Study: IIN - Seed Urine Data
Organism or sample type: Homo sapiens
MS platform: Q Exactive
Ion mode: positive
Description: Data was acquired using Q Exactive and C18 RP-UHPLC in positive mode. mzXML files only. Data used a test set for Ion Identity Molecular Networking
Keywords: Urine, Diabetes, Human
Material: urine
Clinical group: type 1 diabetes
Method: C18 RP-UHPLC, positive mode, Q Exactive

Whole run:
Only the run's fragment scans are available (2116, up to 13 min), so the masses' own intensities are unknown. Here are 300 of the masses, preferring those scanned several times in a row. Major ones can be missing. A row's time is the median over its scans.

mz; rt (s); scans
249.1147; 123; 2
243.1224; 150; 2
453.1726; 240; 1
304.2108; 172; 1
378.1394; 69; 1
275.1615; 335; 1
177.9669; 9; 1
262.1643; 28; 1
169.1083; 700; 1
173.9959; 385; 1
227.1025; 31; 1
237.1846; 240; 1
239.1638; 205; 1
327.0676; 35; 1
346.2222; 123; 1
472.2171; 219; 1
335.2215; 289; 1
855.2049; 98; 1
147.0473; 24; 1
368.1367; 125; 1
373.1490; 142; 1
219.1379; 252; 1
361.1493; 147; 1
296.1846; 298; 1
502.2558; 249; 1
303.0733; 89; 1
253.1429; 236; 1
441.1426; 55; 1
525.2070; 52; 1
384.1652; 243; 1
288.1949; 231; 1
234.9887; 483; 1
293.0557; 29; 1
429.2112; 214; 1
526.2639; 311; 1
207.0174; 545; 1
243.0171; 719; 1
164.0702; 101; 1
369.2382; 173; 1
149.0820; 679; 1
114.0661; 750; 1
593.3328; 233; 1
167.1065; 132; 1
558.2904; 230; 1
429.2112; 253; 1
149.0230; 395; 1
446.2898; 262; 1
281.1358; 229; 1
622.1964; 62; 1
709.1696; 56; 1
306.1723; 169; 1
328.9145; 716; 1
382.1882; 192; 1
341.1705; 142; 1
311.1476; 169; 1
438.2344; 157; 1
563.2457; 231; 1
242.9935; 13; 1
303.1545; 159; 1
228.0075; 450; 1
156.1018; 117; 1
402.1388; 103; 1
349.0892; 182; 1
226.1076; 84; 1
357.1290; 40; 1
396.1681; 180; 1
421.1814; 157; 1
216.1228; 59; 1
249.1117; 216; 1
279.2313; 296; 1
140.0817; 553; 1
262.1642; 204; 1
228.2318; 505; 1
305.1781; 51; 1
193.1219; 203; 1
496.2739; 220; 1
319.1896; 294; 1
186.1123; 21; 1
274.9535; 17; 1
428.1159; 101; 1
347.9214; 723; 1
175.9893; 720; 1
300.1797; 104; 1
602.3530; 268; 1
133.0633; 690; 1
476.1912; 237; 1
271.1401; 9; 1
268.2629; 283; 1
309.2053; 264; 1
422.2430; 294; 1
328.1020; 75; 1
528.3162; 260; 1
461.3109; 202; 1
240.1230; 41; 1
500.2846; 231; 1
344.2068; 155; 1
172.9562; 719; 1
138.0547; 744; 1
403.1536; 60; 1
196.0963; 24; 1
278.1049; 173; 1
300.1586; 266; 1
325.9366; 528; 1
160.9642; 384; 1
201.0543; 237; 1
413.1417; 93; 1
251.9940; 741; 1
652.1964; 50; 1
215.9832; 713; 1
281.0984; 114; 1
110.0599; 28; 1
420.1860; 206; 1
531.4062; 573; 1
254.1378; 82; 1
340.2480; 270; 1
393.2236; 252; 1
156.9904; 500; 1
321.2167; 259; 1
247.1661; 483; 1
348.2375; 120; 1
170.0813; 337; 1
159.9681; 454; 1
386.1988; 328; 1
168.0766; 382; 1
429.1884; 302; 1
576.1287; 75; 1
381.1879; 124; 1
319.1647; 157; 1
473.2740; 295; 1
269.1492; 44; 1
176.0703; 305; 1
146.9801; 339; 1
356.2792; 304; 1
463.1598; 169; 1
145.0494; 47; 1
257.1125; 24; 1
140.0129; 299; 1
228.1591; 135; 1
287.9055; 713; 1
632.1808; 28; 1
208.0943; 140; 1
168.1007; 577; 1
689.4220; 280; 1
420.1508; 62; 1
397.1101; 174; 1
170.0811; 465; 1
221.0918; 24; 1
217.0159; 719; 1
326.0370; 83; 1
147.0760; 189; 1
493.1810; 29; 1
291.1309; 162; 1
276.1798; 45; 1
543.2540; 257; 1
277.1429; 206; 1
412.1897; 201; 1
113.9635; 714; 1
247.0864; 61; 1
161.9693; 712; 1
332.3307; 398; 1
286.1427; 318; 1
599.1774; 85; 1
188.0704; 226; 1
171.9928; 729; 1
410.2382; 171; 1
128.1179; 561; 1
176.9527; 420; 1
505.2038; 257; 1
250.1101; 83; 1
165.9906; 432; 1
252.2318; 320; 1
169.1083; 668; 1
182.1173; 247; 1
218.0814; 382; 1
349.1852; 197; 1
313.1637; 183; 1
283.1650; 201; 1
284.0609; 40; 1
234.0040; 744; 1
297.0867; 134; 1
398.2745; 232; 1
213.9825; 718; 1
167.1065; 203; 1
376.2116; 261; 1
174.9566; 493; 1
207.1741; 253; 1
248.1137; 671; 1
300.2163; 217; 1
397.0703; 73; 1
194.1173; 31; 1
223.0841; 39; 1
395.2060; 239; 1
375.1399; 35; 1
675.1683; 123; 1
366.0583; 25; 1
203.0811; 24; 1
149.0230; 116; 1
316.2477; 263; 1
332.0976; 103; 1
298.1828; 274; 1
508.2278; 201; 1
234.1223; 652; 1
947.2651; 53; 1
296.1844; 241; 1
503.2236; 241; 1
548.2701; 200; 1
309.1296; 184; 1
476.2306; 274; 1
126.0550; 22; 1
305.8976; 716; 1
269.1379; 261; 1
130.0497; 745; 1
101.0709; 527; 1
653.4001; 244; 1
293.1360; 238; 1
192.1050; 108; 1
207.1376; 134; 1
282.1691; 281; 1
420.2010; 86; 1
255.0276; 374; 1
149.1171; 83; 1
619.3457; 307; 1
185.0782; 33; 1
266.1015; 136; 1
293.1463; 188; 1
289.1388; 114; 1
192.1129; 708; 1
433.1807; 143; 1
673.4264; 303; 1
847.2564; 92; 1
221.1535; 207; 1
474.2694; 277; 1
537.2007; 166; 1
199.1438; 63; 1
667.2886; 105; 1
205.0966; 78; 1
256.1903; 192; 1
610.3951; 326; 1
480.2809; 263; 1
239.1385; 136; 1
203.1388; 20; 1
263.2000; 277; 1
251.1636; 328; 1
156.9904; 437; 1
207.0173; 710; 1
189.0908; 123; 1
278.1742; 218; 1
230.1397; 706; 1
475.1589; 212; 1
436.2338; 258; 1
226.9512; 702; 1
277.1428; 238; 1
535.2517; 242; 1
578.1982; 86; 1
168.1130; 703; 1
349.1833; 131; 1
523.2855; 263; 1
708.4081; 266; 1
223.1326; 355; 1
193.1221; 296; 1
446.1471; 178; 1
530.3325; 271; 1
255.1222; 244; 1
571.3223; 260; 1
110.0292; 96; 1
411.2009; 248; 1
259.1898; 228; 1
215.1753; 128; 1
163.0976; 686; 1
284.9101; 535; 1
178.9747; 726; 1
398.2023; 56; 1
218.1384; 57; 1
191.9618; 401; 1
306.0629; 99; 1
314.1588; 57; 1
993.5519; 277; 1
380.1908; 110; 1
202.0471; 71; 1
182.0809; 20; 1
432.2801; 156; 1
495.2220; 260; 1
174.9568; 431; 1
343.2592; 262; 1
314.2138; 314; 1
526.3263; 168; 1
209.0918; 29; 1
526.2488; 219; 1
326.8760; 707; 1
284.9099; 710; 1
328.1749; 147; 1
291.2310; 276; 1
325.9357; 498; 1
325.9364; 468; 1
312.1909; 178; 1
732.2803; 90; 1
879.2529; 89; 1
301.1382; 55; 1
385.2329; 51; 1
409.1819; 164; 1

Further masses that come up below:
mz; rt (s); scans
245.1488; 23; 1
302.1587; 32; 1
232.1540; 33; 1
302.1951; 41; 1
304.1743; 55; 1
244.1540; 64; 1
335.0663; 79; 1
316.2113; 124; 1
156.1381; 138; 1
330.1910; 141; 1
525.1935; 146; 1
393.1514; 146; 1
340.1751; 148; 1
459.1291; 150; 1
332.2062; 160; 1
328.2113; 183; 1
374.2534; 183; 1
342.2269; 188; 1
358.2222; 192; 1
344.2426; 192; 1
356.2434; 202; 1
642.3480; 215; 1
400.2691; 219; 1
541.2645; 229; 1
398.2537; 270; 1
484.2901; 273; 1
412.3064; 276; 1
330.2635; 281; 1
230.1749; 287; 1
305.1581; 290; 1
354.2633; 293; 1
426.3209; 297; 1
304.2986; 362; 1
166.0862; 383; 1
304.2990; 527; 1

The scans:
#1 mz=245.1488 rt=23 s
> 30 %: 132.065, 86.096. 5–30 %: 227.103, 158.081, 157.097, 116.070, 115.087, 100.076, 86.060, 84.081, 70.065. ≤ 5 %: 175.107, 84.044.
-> [M+H]+ of C11H20N2O4; a weak lead is CC(C)CC(N)C(=O)N1CC(O)CC1C(=O)O or something close to it. Class: Carboxylic acids and derivatives.
Peak assignments: 175.107: C7H15N2O3+ (C4H6O lost); 158.081: C7H12NO3+ (C4H9NO lost); 157.097: C7H13N2O2+ (C4H8O2 lost); 132.065: C5H10NO3+ (C6H11NO lost); 116.070: C5H10NO2+ (C6H11NO2 lost); 115.087: C5H11N2O+ (C6H10O3 lost); 100.076: C5H10NO+ (C6H11NO3 lost); 86.096: C5H12N+ (C6H9NO4 lost); 86.060: C4H8NO+ (C7H13NO3 lost); 84.081: C5H10N+ (C6H11NO4 lost); 84.044: C4H6NO+ (C7H15NO3 lost); 70.065: C4H8N+ (C7H13NO4 lost)

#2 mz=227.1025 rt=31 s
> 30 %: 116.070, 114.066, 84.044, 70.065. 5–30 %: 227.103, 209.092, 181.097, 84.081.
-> [M+H]+ of C10H14N2O4; a weak lead is PyroGlu-Pro, O=C1CCC(C(=O)N2CCCC2C(=O)O)N1 or something close to it. Class: Carboxylic acids and derivatives.
Peak assignments: 227.103: C10H15N2O4+ (precursor); 209.092: C10H13N2O3+ (H2O lost); 181.097: C9H13N2O2+ (CH2O2 lost); 116.070: C5H10NO2+ (C5H5NO2 lost); 84.081: C5H10N+ (C5H5NO4 lost); 84.044: C4H6NO+ (C6H9NO3 lost); 70.065: C4H8N+ (C6H7NO4 lost)

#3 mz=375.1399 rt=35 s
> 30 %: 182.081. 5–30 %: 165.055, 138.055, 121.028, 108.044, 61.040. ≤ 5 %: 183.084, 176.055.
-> [M+NH4]+ of C15H19NO9; a weak lead is COc1cc(NC(C)=O)ccc1OC1OC(C(=O)O)C(O)C(O)C1O or something close to it.
Peak assignments: 182.081: C9H12NO3+ (C6H11NO6 lost); 176.055: C6H10NO5+ (C9H13NO4 lost); 165.055: C9H9O3+; 138.055: C7H8NO2+; 121.028: C7H5O2+; 108.044: C6H6NO+

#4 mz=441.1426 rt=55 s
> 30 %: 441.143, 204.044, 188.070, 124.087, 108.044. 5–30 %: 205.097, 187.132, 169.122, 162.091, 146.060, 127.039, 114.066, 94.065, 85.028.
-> [M+H]+ of C18H24N4O7S, probably Cc1cc(C)nc(NS(=O)(=O)c2ccc(NC3OC(CO)C(O)C(O)C3O)cc2)n1.
Candidates for C18H24N4O7S [M+H]+, with the chance of each: 0.70 Cc1cc(C)nc(NS(=O)(=O)c2ccc(NC3OC(CO)C(O)C(O)C3O)cc2)n1; 0.30 other
Peak assignments: 441.143: C18H25N4O7S+ (precursor); 205.097: C11H13N2O2+; 188.070: C11H10NO2+; 187.132: C10H19O3+; 169.122: C10H17O2+; 162.091: C10H12NO+; 146.060: C9H8NO+; 127.039: C6H7O3+; 124.087: C6H10N3+ (*Nc1nc(C)cc(C)n1); 114.066: C4H8N3O+; 108.044: C6H6NO+; 94.065: C6H8N+; 85.028: C4H5O2+

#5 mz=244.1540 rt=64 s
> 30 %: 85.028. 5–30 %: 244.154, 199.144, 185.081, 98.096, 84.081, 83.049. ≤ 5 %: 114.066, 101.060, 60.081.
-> Lipid: CAR 5:1 (C12H21NO4, [M+H]+). The chain is known only by its carbons and double bonds.
Peak assignments: 244.154: C12H22NO4+ (precursor); 185.081: C9H13O4+ (C3H9N lost); 101.060: C5H9O2+ (C7H13NO2 lost); 98.096: C6H12N+ (C6H10O4 lost); 85.028: C4H5O2+ (C8H17NO2 lost); 84.081: C5H10N+ (C7H12O4 lost); 83.049: C5H7O+ (C7H15NO3 lost); 60.081: C3H10N+ (C9H12O4 lost)

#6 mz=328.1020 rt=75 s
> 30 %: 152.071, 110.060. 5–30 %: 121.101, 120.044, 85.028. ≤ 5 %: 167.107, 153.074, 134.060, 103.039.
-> C14H17NO8, [M+H]+: Acetaminophen glucuronide or an isomer (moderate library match). CC(=O)Nc1ccc(OC2OC(C(=O)O)C(O)C(O)C2O)cc1.
Peak assignments: 152.071: C8H10NO2+ (C6H8O6 lost); 134.060: C8H8NO+ (C6H10O7 lost); 110.060: C6H8NO+; 85.028: C4H5O2+

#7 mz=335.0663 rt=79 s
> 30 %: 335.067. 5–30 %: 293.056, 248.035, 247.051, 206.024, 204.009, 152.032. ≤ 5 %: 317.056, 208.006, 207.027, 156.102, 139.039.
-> [M+Na]+ of C13H16N2O5S, probably Acetaminophen mercapturate, CC(=O)Nc1ccc(O)c(SCC(NC(C)=O)C(=O)O)c1. Class: Carboxylic acids and derivatives.
Candidates for C13H16N2O5S [M+Na]+, with the chance of each: 0.73 Acetaminophen mercapturate, CC(=O)Nc1ccc(O)c(SCC(NC(C)=O)C(=O)O)c1; 0.27 other
Peak assignments: 335.067: C13H16N2NaO5S+ (precursor); 317.056: C13H14N2NaO4S+ (H2O lost); 293.056: C11H14N2NaO4S+ (C2H2O lost); 248.035: C10H11NNaO3S+ (C3H5NO2 lost); 247.051: C10H12N2NaO2S+ (C3H4O3 lost); 208.006: C9H6NO3S+ (C4H10NNaO2 lost); 206.024: C8H9NNaO2S+ (C5H7NO3 lost); 204.009: C8H7NNaO2S+ (C5H9NO3 lost); 156.102: C8H14NO2+ (C5H2NNaO3S lost); 152.032: C5H7NNaO3+ (C8H9NO2S lost); 139.039: C7H7O3+ (C6H9N2NaO2S lost)

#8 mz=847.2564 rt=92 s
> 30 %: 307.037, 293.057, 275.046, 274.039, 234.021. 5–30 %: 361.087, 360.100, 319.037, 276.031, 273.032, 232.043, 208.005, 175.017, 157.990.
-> [2M+Na]+ of C15H20N6O8, probably N6-Threonylcarbamoyladenosine, CC(O)C(NC(=O)Nc1ncnc2c1ncn2C1OC(CO)C(O)C1O)C(=O)O. Class: Purine nucleosides. Another ion of the same compound would help confirm this.

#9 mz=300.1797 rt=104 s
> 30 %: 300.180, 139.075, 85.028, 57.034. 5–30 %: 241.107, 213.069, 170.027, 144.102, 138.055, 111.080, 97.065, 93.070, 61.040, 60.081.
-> Fragments are those of a acylcarnitine. Mass fits CAR 8:2;O, C15H25NO5, as [M+H]+. The places of the oxygens and of any double bond are not determined.
Peak assignments: 300.180: C15H26NO5+ (precursor); 241.107: C12H17O5+ (C3H9N lost); 144.102: C7H14NO2+ (C8H12O3 lost); 139.075: C8H11O2+ (C7H15NO3 lost); 138.055: C7H8NO2+ (C8H18O3 lost); 111.080: C7H11O+ (C8H15NO4 lost); 97.065: C6H9O+; 93.070: C7H9+; 85.028: C4H5O2+; 60.081: C3H10N+; 57.034: C3H5O+

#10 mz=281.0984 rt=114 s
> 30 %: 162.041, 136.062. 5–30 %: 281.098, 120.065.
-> Tentatively 3-hydroxy-2-(7H-purin-6-ylcarbamoylamino)butanoic acid, CC(O)C(NC(=O)Nc1ncnc2nc[nH]c12)C(=O)O (C10H12N6O4, [M+H]+).
Candidates for C10H12N6O4 [M+H]+, with the chance of each: 0.66 3-hydroxy-2-(7H-purin-6-ylcarbamoylamino)butanoic acid, CC(O)C(NC(=O)Nc1ncnc2nc[nH]c12)C(=O)O; 0.34 other
Peak assignments: 281.098: C10H13N6O4+ (precursor); 162.041: C6H4N5O+ (C4H9NO3 lost); 136.062: C5H6N5+ (C5H7NO4 lost); 120.065: C4H10NO3+ (C6H3N5O lost)

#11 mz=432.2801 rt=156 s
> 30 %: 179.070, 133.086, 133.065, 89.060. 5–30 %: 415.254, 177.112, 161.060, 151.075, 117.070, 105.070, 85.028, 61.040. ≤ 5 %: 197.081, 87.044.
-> [M+NH4]+ of C18H38O10, probably Nonaethylene glycol, OCCOCCOCCOCCOCCOCCOCCOCCOCCO.
Candidates for C18H38O10 [M+NH4]+, with the chance of each: 0.76 Nonaethylene glycol, OCCOCCOCCOCCOCCOCCOCCOCCOCCO; 0.24 other
Peak assignments: 415.254: C18H39O10+ (NH3 lost); 197.081: C10H13O4+; 179.070: C10H11O3+; 177.112: C8H17O4+ (*CCOCCOCCOCCO); 161.060: C10H9O2+; 151.075: C9H11O2+; 133.086: C6H13O3+ (*CCOCCOCCO); 133.065: C9H9O+; 117.070: C9H9+; 105.070: C8H9+; 89.060: C4H9O2+ (*CCOCCO); 87.044: C4H7O2+; 85.028: C4H5O2+

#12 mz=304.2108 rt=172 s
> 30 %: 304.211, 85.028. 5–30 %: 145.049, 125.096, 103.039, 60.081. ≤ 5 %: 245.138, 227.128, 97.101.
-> Lipid: CAR 8:0;O (C15H29NO5, [M+H]+).
Peak assignments: 304.211: C15H30NO5+ (precursor); 245.138: C12H21O5+ (C3H9N lost); 227.128: C12H19O4+; 145.049: C6H9O4+ (C9H21NO lost); 125.096: C8H13O+ (C7H17NO4 lost); 103.039: C4H7O3+; 97.101: C7H13+; 85.028: C4H5O2+; 60.081: C3H10N+

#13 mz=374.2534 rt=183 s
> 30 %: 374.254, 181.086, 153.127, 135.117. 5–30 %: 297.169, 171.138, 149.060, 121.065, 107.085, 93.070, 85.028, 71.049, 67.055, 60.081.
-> [M+H]+ of CAR 12:1;O2, C19H35NO6 (rule-based lipid annotation).
Peak assignments: 374.254: C19H36NO6+ (precursor); 297.169: C16H25O5+; 181.086: C10H13O3+; 171.138: C10H19O2+; 153.127: C10H17O+; 149.060: C9H9O2+; 135.117: C10H15+; 121.065: C8H9O+; 107.085: C8H11+; 93.070: C7H9+; 85.028: C4H5O2+; 71.049: C4H7O+; 67.055: C5H7+; 60.081: C3H10N+

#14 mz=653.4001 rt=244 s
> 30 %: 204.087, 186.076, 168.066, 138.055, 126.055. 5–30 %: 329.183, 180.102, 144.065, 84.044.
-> [M+H]+ of C34H56N2O10; a weak lead is CC(=O)NC1C(OC2CCC3(C)C(C2)CC(O)C2C3CCC3(C)C(C(C)CCC(=O)NCC(=O)O)CCC23)OC(CO)C(O)C1O or something close to it. Class: Steroids and steroid derivatives.
Peak assignments: 329.183: C16H27NO6+•; 204.087: C8H14NO5+; 186.076: C8H12NO4+; 180.102: C10H14NO2+; 168.066: C8H10NO3+; 144.065: C6H10NO3+; 138.055: C7H8NO2+; 126.055: C6H8NO2+; 84.044: C4H6NO+

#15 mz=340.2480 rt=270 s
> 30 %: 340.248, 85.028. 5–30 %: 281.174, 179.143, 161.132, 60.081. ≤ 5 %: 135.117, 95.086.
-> Level 3: CAR 12:2 | C19H33NO4 | [M+H]+. Double-bond position and branching are not determined.
Peak assignments: 340.248: C19H34NO4+ (precursor); 281.174: C16H25O4+ (C3H9N lost); 179.143: C12H19O+ (C7H15NO3 lost); 161.132: C12H17+ (C7H17NO4 lost); 135.117: C10H15+; 95.086: C7H11+; 85.028: C4H5O2+; 60.081: C3H10N+

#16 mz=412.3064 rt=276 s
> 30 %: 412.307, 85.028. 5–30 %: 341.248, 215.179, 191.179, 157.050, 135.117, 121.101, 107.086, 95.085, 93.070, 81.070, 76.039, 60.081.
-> CAR 16:2;O, C23H41NO5, [M+H]+; acylcarnitine by its class-specific fragments.
Peak assignments: 412.307: C23H42NO5+ (precursor); 341.248: C23H33O2+; 215.179: C16H23+; 191.179: C14H23+; 157.050: C7H9O4+; 135.117: C10H15+; 121.101: C9H13+; 107.086: C8H11+; 95.085: C7H11+; 93.070: C7H9+; 85.028: C4H5O2+; 81.070: C6H9+; 76.039: C2H6NO2+; 60.081: C3H10N+

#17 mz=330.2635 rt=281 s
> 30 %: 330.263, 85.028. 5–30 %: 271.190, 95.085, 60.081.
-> CAR 11:0, C18H35NO4, [M+H]+; acylcarnitine by its class-specific fragments.
Peak assignments: 330.263: C18H36NO4+ (precursor); 271.190: C15H27O4+ (C3H9N lost); 95.085: C7H11+; 85.028: C4H5O2+; 60.081: C3H10N+

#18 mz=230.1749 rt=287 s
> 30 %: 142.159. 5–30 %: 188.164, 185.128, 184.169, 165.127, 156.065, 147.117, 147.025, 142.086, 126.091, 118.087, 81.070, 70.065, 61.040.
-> Tentatively 2-acetamidodecanoic acid, CCCCCCCCC(NC(C)=O)C(=O)O (C12H23NO3, [M+H]+).
Candidates for C12H23NO3 [M+H]+, with the chance of each: 0.69 2-acetamidodecanoic acid, CCCCCCCCC(NC(C)=O)C(=O)O; 0.31 other
Peak assignments: 188.164: C10H22NO2+ (C2H2O lost); 184.169: C11H22NO+ (CH2O2 lost); 165.127: C11H17O+; 147.117: C11H15+; 142.159: C9H20N+ (C3H4O3 lost); 142.086: C7H12NO2+ (C5H12O lost); 126.091: C7H12NO+ (C5H12O2 lost); 118.087: C5H12NO2+ (C7H12O lost); 81.070: C6H9+ (C6H15NO3 lost); 70.065: C4H8N+ (C8H16O3 lost)

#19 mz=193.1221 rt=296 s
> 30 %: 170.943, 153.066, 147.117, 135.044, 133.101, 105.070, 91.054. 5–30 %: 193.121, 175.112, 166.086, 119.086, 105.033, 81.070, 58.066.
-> [M+H-H2O]+ of C12H18O3; probably Jasmonic acid, CCC=CCC1C(=O)CCC1CC(=O)O or a near isomer.
Candidates for C12H18O3 [M+H-H2O]+, with the chance of each: 0.24 Jasmonic acid, CCC=CCC1C(=O)CCC1CC(=O)O; 0.76 other
Peak assignments: 193.121: C12H17O2+ (precursor); 175.112: C12H15O+ (H2O lost); 147.117: C11H15+ (CH2O2 lost); 135.044: C8H7O2+ (C4H10 lost); 133.101: C10H13+ (C2H4O2 lost); 119.086: C9H11+ (C3H6O2 lost); 105.070: C8H9+ (C4H8O2 lost); 105.033: C7H5O+ (C5H12O lost); 91.054: C7H7+ (C5H10O2 lost); 81.070: C6H9+ (C6H8O2 lost)

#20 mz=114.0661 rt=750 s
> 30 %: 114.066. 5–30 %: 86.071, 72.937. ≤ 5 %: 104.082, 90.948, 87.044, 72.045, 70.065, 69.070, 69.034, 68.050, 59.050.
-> [M+H]+ of C4H7N3O; probably Creatinine, CN1CC(=O)NC1=N or a near isomer.

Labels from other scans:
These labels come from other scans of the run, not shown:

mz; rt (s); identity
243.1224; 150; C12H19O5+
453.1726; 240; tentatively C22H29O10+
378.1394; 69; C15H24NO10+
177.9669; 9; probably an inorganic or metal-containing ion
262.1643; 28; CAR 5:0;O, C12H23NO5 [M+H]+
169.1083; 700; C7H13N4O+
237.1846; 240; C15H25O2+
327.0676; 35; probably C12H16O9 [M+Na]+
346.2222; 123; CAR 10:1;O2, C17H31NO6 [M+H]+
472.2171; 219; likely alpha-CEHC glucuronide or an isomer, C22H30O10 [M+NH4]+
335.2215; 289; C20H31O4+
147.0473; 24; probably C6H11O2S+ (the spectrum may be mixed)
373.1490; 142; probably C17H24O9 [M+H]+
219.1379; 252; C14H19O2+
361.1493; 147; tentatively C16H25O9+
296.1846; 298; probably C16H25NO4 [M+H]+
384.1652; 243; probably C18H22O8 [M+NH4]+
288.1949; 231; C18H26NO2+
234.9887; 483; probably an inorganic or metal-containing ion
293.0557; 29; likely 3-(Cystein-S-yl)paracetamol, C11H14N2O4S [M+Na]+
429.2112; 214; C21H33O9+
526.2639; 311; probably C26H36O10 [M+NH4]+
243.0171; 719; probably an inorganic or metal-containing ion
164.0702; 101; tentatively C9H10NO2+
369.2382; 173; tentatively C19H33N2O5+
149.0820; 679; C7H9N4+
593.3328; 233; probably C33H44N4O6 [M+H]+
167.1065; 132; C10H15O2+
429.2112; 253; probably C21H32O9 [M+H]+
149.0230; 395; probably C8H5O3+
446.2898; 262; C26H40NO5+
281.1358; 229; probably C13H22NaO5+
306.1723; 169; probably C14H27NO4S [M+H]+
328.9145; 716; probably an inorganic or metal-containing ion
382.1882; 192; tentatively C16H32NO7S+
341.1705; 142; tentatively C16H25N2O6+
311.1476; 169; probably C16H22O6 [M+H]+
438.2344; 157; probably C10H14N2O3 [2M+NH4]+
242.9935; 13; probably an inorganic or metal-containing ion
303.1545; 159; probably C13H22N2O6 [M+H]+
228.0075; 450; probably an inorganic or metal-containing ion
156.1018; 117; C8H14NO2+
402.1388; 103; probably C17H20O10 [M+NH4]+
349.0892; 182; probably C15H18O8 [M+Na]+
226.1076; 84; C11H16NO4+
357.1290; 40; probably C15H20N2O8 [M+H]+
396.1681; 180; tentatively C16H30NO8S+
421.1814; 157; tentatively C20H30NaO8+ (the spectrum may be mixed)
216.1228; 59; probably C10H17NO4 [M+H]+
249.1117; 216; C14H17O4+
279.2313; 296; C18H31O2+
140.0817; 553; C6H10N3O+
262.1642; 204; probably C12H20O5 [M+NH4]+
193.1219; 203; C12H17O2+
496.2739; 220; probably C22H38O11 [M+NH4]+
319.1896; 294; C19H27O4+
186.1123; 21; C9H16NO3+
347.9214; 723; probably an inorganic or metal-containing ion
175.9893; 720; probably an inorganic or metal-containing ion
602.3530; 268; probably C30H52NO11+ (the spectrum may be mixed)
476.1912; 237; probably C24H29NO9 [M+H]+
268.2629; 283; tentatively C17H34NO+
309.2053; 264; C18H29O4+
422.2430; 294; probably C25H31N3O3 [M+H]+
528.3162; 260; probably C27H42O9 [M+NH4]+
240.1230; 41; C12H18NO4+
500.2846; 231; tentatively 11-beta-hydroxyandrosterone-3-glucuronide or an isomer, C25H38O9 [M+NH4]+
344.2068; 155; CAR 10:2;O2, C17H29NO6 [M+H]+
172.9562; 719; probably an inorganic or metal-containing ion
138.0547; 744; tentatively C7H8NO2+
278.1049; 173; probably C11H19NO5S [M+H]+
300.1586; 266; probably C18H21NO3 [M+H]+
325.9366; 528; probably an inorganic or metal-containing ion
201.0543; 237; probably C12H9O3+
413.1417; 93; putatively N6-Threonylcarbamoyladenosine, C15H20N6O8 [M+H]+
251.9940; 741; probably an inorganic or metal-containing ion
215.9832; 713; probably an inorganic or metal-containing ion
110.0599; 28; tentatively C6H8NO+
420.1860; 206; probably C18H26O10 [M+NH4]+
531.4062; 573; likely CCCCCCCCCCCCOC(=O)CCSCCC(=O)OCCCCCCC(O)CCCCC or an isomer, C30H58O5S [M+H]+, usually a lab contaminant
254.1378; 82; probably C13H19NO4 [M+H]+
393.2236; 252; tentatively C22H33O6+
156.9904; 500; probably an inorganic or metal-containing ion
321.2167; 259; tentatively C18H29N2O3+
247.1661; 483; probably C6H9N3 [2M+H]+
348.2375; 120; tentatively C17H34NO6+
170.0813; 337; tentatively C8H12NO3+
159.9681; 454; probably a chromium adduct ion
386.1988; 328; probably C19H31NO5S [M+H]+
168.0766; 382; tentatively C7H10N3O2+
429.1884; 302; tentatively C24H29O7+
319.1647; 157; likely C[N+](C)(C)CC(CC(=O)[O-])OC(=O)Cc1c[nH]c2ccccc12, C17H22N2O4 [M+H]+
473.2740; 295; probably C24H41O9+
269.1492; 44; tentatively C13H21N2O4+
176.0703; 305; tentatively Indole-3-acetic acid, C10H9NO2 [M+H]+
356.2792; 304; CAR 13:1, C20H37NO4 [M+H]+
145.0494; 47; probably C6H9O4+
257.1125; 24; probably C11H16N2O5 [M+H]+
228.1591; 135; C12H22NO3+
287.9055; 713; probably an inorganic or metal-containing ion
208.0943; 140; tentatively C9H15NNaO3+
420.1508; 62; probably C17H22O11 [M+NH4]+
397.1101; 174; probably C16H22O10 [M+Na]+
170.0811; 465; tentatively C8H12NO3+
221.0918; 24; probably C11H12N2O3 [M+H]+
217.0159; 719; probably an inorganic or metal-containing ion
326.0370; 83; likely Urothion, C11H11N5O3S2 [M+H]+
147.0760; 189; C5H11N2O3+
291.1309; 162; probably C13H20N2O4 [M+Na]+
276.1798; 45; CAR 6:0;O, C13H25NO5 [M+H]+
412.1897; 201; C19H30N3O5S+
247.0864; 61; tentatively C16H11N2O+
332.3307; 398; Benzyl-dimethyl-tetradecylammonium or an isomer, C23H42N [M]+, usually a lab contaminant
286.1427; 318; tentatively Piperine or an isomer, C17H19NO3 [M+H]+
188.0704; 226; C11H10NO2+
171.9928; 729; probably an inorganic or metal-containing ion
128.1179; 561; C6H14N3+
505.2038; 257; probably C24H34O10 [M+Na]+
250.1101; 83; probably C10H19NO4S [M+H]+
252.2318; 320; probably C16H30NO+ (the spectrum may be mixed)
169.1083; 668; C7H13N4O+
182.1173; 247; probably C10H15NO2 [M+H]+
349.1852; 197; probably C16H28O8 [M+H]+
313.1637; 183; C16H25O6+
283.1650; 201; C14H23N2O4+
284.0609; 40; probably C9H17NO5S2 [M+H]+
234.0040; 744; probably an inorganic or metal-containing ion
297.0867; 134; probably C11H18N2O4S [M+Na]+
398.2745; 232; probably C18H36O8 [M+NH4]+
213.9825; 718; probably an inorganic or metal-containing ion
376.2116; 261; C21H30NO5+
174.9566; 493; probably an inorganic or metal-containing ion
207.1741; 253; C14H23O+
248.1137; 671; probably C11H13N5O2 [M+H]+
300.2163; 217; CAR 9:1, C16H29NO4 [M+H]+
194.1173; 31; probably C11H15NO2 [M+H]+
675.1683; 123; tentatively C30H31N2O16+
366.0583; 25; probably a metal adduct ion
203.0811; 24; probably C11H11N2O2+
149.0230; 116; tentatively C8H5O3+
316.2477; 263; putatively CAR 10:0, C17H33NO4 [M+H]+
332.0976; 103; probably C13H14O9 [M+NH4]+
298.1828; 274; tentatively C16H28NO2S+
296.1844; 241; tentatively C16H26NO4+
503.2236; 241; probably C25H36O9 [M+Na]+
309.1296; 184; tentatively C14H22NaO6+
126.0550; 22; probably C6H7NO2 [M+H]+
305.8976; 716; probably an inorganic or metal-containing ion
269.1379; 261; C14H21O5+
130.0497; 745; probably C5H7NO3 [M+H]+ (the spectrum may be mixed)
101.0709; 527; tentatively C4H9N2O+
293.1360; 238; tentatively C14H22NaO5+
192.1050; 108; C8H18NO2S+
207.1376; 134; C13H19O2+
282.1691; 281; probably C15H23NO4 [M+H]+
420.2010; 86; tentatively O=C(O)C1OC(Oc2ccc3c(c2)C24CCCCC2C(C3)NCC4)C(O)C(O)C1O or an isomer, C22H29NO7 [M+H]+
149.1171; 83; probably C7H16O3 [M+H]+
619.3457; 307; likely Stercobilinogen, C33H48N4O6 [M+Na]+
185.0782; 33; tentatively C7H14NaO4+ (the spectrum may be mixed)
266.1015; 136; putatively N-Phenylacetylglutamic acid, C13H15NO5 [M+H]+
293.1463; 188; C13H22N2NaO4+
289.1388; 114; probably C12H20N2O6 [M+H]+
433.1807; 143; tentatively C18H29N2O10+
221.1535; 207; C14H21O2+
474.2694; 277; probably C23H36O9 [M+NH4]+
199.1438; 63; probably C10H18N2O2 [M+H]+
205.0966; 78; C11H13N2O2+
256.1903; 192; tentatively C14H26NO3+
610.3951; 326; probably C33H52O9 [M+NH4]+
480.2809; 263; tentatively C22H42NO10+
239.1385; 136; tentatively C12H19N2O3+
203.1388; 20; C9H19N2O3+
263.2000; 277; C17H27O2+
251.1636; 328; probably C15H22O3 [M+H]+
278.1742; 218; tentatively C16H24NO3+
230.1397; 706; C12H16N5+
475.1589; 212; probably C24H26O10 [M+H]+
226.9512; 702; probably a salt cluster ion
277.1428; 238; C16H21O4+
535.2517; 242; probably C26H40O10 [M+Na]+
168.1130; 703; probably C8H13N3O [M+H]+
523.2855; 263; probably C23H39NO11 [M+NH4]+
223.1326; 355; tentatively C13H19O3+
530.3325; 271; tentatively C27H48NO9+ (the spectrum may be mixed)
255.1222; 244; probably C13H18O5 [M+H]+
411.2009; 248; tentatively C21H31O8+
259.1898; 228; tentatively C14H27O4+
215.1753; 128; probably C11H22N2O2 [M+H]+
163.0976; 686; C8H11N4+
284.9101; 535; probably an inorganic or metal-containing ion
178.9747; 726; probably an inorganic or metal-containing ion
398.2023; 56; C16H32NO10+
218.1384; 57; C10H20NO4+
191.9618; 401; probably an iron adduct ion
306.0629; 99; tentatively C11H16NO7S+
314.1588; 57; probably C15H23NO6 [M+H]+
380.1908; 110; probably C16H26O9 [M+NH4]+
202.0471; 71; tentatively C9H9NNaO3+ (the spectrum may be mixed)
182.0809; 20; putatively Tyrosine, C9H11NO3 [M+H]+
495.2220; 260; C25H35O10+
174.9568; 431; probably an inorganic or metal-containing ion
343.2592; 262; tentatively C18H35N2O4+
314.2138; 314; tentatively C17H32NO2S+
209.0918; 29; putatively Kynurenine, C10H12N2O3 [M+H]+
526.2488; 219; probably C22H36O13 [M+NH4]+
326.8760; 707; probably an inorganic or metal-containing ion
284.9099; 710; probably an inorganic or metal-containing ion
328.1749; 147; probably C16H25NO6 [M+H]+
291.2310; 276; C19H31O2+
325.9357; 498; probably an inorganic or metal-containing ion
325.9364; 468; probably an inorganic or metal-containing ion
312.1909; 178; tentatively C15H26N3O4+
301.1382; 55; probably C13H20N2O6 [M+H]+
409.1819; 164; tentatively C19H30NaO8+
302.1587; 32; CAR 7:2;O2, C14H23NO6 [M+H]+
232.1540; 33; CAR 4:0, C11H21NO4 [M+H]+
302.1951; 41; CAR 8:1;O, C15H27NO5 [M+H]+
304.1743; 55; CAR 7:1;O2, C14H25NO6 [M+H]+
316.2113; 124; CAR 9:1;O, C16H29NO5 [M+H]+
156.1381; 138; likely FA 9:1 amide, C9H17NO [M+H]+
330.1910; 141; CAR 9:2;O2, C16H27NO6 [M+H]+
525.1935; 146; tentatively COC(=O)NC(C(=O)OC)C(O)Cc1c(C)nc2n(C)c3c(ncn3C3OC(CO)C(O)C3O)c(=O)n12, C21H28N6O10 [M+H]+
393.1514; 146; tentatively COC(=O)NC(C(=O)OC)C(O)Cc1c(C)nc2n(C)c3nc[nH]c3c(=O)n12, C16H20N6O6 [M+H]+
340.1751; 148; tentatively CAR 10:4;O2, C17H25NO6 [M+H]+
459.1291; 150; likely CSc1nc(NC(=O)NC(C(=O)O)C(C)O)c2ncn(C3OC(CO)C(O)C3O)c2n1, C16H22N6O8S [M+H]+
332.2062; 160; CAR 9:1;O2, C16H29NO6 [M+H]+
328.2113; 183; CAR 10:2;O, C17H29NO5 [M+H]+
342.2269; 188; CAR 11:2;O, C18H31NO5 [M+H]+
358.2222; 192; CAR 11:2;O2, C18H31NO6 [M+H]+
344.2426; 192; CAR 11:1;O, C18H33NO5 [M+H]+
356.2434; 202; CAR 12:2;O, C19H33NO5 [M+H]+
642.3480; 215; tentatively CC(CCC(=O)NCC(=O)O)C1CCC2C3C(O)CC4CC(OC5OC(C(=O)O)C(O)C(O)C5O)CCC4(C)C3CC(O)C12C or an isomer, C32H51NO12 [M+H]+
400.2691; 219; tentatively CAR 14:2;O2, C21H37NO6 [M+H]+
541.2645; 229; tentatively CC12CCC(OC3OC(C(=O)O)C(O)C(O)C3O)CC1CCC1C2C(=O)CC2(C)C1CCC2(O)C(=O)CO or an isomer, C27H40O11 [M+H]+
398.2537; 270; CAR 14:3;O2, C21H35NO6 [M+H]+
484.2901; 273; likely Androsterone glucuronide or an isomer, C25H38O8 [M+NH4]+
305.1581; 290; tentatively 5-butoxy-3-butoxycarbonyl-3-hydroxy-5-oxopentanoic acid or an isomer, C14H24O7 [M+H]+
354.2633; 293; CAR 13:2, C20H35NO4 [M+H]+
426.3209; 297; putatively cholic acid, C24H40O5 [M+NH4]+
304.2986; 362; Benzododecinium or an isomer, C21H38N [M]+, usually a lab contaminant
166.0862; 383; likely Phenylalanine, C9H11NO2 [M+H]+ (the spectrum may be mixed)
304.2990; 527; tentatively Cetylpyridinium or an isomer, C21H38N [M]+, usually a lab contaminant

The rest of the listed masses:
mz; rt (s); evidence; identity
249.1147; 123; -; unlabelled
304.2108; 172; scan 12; CAR 8:0;O, C15H29NO5 [M+H]+
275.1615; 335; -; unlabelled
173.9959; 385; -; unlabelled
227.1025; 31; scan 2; tentatively PyroGlu-Pro or an isomer, C10H14N2O4 [M+H]+
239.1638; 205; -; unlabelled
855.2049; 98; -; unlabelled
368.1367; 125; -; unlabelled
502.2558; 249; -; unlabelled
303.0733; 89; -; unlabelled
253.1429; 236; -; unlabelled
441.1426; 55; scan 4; likely Cc1cc(C)nc(NS(=O)(=O)c2ccc(NC3OC(CO)C(O)C(O)C3O)cc2)n1, C18H24N4O7S [M+H]+
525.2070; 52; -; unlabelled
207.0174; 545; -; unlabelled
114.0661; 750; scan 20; likely Creatinine or an isomer, C4H7N3O [M+H]+
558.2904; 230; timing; probably [M+NH4]+ of the molecule that gives 541.2645 (C27H40O11)
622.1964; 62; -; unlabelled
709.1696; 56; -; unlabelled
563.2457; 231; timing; probably [M+Na]+ of the molecule that gives 541.2645 (C27H40O11)
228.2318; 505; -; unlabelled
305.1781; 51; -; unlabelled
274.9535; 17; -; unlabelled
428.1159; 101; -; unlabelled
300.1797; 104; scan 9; CAR 8:2;O, C15H25NO5 [M+H]+
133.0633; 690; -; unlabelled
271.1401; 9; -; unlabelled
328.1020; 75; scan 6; tentatively Acetaminophen glucuronide or an isomer, C14H17NO8 [M+H]+
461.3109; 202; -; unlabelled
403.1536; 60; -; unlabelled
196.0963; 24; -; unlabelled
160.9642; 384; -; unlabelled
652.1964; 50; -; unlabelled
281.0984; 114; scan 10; tentatively 3-hydroxy-2-(7H-purin-6-ylcarbamoylamino)butanoic acid, C10H12N6O4 [M+H]+
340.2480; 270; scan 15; CAR 12:2, C19H33NO4 [M+H]+
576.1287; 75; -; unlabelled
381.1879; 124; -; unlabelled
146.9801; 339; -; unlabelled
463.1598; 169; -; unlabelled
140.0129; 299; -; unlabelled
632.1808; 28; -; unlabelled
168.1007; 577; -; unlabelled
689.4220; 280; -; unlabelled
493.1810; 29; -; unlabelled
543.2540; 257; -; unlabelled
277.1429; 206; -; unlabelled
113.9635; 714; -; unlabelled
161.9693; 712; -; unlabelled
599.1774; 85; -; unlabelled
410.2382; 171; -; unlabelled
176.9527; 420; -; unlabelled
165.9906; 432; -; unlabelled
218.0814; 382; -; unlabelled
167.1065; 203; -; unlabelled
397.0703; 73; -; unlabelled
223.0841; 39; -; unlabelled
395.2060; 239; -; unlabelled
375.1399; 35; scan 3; tentatively COc1cc(NC(C)=O)ccc1OC1OC(C(=O)O)C(O)C(O)C1O or an isomer, C15H19NO9 [M+NH4]+
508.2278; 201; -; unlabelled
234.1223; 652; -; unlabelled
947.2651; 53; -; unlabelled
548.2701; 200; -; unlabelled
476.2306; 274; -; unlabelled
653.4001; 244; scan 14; tentatively CC(=O)NC1C(OC2CCC3(C)C(C2)CC(O)C2C3CCC3(C)C(C(C)CCC(=O)NCC(=O)O)CCC23)OC(CO)C(O)C1O or an isomer, C34H56N2O10 [M+H]+
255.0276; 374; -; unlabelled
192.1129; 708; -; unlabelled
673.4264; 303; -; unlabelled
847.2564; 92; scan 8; likely N6-Threonylcarbamoyladenosine, C15H20N6O8 [2M+Na]+
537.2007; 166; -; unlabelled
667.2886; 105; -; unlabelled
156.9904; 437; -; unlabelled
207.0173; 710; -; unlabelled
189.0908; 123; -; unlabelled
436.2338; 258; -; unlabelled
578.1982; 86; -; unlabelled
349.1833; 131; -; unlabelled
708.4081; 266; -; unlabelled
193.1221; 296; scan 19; likely Jasmonic acid or an isomer, C12H18O3 [M+H-H2O]+
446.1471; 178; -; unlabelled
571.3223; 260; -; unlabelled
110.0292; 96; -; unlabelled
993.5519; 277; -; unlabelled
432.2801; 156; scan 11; likely Nonaethylene glycol, C18H38O10 [M+NH4]+, usually a lab contaminant
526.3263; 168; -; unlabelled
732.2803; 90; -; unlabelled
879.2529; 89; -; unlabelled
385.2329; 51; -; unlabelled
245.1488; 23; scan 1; tentatively CC(C)CC(N)C(=O)N1CC(O)CC1C(=O)O or an isomer, C11H20N2O4 [M+H]+
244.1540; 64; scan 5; CAR 5:1, C12H21NO4 [M+H]+
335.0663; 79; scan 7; likely Acetaminophen mercapturate, C13H16N2O5S [M+Na]+
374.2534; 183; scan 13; CAR 12:1;O2, C19H35NO6 [M+H]+
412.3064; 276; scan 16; CAR 16:2;O, C23H41NO5 [M+H]+
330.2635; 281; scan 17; CAR 11:0, C18H35NO4 [M+H]+
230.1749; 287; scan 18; tentatively 2-acetamidodecanoic acid, C12H23NO3 [M+H]+

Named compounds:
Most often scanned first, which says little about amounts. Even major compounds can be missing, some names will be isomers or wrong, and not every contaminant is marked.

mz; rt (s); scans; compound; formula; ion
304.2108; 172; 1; CAR 8:0;O; C15H29NO5; [M+H]+
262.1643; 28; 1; CAR 5:0;O; C12H23NO5; [M+H]+
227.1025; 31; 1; tentatively PyroGlu-Pro or an isomer; C10H14N2O4; [M+H]+
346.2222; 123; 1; CAR 10:1;O2; C17H31NO6; [M+H]+
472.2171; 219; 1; likely alpha-CEHC glucuronide or an isomer; C22H30O10; [M+NH4]+
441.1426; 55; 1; likely Cc1cc(C)nc(NS(=O)(=O)c2ccc(NC3OC(CO)C(O)C(O)C3O)cc2)n1; C18H24N4O7S; [M+H]+
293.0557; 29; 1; likely 3-(Cystein-S-yl)paracetamol; C11H14N2O4S; [M+Na]+
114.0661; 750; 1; likely Creatinine or an isomer; C4H7N3O; [M+H]+
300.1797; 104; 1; CAR 8:2;O; C15H25NO5; [M+H]+
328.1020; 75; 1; tentatively Acetaminophen glucuronide or an isomer; C14H17NO8; [M+H]+
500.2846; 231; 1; tentatively 11-beta-hydroxyandrosterone-3-glucuronide or an isomer; C25H38O9; [M+NH4]+
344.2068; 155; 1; CAR 10:2;O2; C17H29NO6; [M+H]+
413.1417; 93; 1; putatively N6-Threonylcarbamoyladenosine; C15H20N6O8; [M+H]+
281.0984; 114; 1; tentatively 3-hydroxy-2-(7H-purin-6-ylcarbamoylamino)butanoic acid; C10H12N6O4; [M+H]+
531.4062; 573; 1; likely CCCCCCCCCCCCOC(=O)CCSCCC(=O)OCCCCCCC(O)CCCCC or an isomer, usually a lab contaminant; C30H58O5S; [M+H]+
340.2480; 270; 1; CAR 12:2; C19H33NO4; [M+H]+
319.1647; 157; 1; likely C[N+](C)(C)CC(CC(=O)[O-])OC(=O)Cc1c[nH]c2ccccc12; C17H22N2O4; [M+H]+
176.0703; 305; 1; tentatively Indole-3-acetic acid; C10H9NO2; [M+H]+
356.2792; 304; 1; CAR 13:1; C20H37NO4; [M+H]+
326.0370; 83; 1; likely Urothion; C11H11N5O3S2; [M+H]+
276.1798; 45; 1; CAR 6:0;O; C13H25NO5; [M+H]+
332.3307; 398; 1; Benzyl-dimethyl-tetradecylammonium or an isomer, usually a lab contaminant; C23H42N; [M]+
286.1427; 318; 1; tentatively Piperine or an isomer; C17H19NO3; [M+H]+
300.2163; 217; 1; CAR 9:1; C16H29NO4; [M+H]+
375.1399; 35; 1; tentatively COc1cc(NC(C)=O)ccc1OC1OC(C(=O)O)C(O)C(O)C1O or an isomer; C15H19NO9; [M+NH4]+
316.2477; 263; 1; putatively CAR 10:0; C17H33NO4; [M+H]+
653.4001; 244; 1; tentatively CC(=O)NC1C(OC2CCC3(C)C(C2)CC(O)C2C3CCC3(C)C(C(C)CCC(=O)NCC(=O)O)CCC23)OC(CO)C(O)C1O or an isomer; C34H56N2O10; [M+H]+
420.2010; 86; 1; tentatively O=C(O)C1OC(Oc2ccc3c(c2)C24CCCCC2C(C3)NCC4)C(O)C(O)C1O or an isomer; C22H29NO7; [M+H]+
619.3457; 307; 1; likely Stercobilinogen; C33H48N4O6; [M+Na]+
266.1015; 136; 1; putatively N-Phenylacetylglutamic acid; C13H15NO5; [M+H]+
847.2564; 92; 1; likely N6-Threonylcarbamoyladenosine; C15H20N6O8; [2M+Na]+
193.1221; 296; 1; likely Jasmonic acid or an isomer; C12H18O3; [M+H-H2O]+
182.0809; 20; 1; putatively Tyrosine; C9H11NO3; [M+H]+
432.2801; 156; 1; likely Nonaethylene glycol, usually a lab contaminant; C18H38O10; [M+NH4]+
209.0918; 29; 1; putatively Kynurenine; C10H12N2O3; [M+H]+
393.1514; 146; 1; tentatively COC(=O)NC(C(=O)OC)C(O)Cc1c(C)nc2n(C)c3nc[nH]c3c(=O)n12; C16H20N6O6; [M+H]+
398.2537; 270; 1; CAR 14:3;O2; C21H35NO6; [M+H]+
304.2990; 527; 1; tentatively Cetylpyridinium or an isomer, usually a lab contaminant; C21H38N; [M]+
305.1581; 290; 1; tentatively 5-butoxy-3-butoxycarbonyl-3-hydroxy-5-oxopentanoic acid or an isomer; C14H24O7; [M+H]+
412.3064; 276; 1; CAR 16:2;O; C23H41NO5; [M+H]+
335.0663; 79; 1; likely Acetaminophen mercapturate; C13H16N2O5S; [M+Na]+
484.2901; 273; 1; likely Androsterone glucuronide or an isomer; C25H38O8; [M+NH4]+
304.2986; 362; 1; Benzododecinium or an isomer, usually a lab contaminant; C21H38N; [M]+
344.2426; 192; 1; CAR 11:1;O; C18H33NO5; [M+H]+
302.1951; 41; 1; CAR 8:1;O; C15H27NO5; [M+H]+
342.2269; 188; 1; CAR 11:2;O; C18H31NO5; [M+H]+
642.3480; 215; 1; tentatively CC(CCC(=O)NCC(=O)O)C1CCC2C3C(O)CC4CC(OC5OC(C(=O)O)C(O)C(O)C5O)CCC4(C)C3CC(O)C12C or an isomer; C32H51NO12; [M+H]+
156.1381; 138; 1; likely FA 9:1 amide; C9H17NO; [M+H]+
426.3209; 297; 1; putatively cholic acid; C24H40O5; [M+NH4]+
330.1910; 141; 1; CAR 9:2;O2; C16H27NO6; [M+H]+
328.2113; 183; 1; CAR 10:2;O; C17H29NO5; [M+H]+
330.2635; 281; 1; CAR 11:0; C18H35NO4; [M+H]+
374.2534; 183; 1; CAR 12:1;O2; C19H35NO6; [M+H]+
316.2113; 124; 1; CAR 9:1;O; C16H29NO5; [M+H]+
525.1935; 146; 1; tentatively COC(=O)NC(C(=O)OC)C(O)Cc1c(C)nc2n(C)c3c(ncn3C3OC(CO)C(O)C3O)c(=O)n12; C21H28N6O10; [M+H]+
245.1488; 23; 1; tentatively CC(C)CC(N)C(=O)N1CC(O)CC1C(=O)O or an isomer; C11H20N2O4; [M+H]+
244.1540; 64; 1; CAR 5:1; C12H21NO4; [M+H]+
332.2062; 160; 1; CAR 9:1;O2; C16H29NO6; [M+H]+
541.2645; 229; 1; tentatively CC12CCC(OC3OC(C(=O)O)C(O)C(O)C3O)CC1CCC1C2C(=O)CC2(C)C1CCC2(O)C(=O)CO or an isomer; C27H40O11; [M+H]+
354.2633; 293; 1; CAR 13:2; C20H35NO4; [M+H]+
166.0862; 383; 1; likely Phenylalanine (the spectrum may be mixed); C9H11NO2; [M+H]+
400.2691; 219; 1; tentatively CAR 14:2;O2; C21H37NO6; [M+H]+
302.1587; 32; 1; CAR 7:2;O2; C14H23NO6; [M+H]+
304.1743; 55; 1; CAR 7:1;O2; C14H25NO6; [M+H]+
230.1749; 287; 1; tentatively 2-acetamidodecanoic acid; C12H23NO3; [M+H]+
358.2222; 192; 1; CAR 11:2;O2; C18H31NO6; [M+H]+
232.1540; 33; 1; CAR 4:0; C11H21NO4; [M+H]+
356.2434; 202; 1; CAR 12:2;O; C19H33NO5; [M+H]+
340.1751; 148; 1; tentatively CAR 10:4;O2; C17H25NO6; [M+H]+
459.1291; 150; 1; likely CSc1nc(NC(=O)NC(C(=O)O)C(C)O)c2ncn(C3OC(CO)C(O)C3O)c2n1; C16H22N6O8S; [M+H]+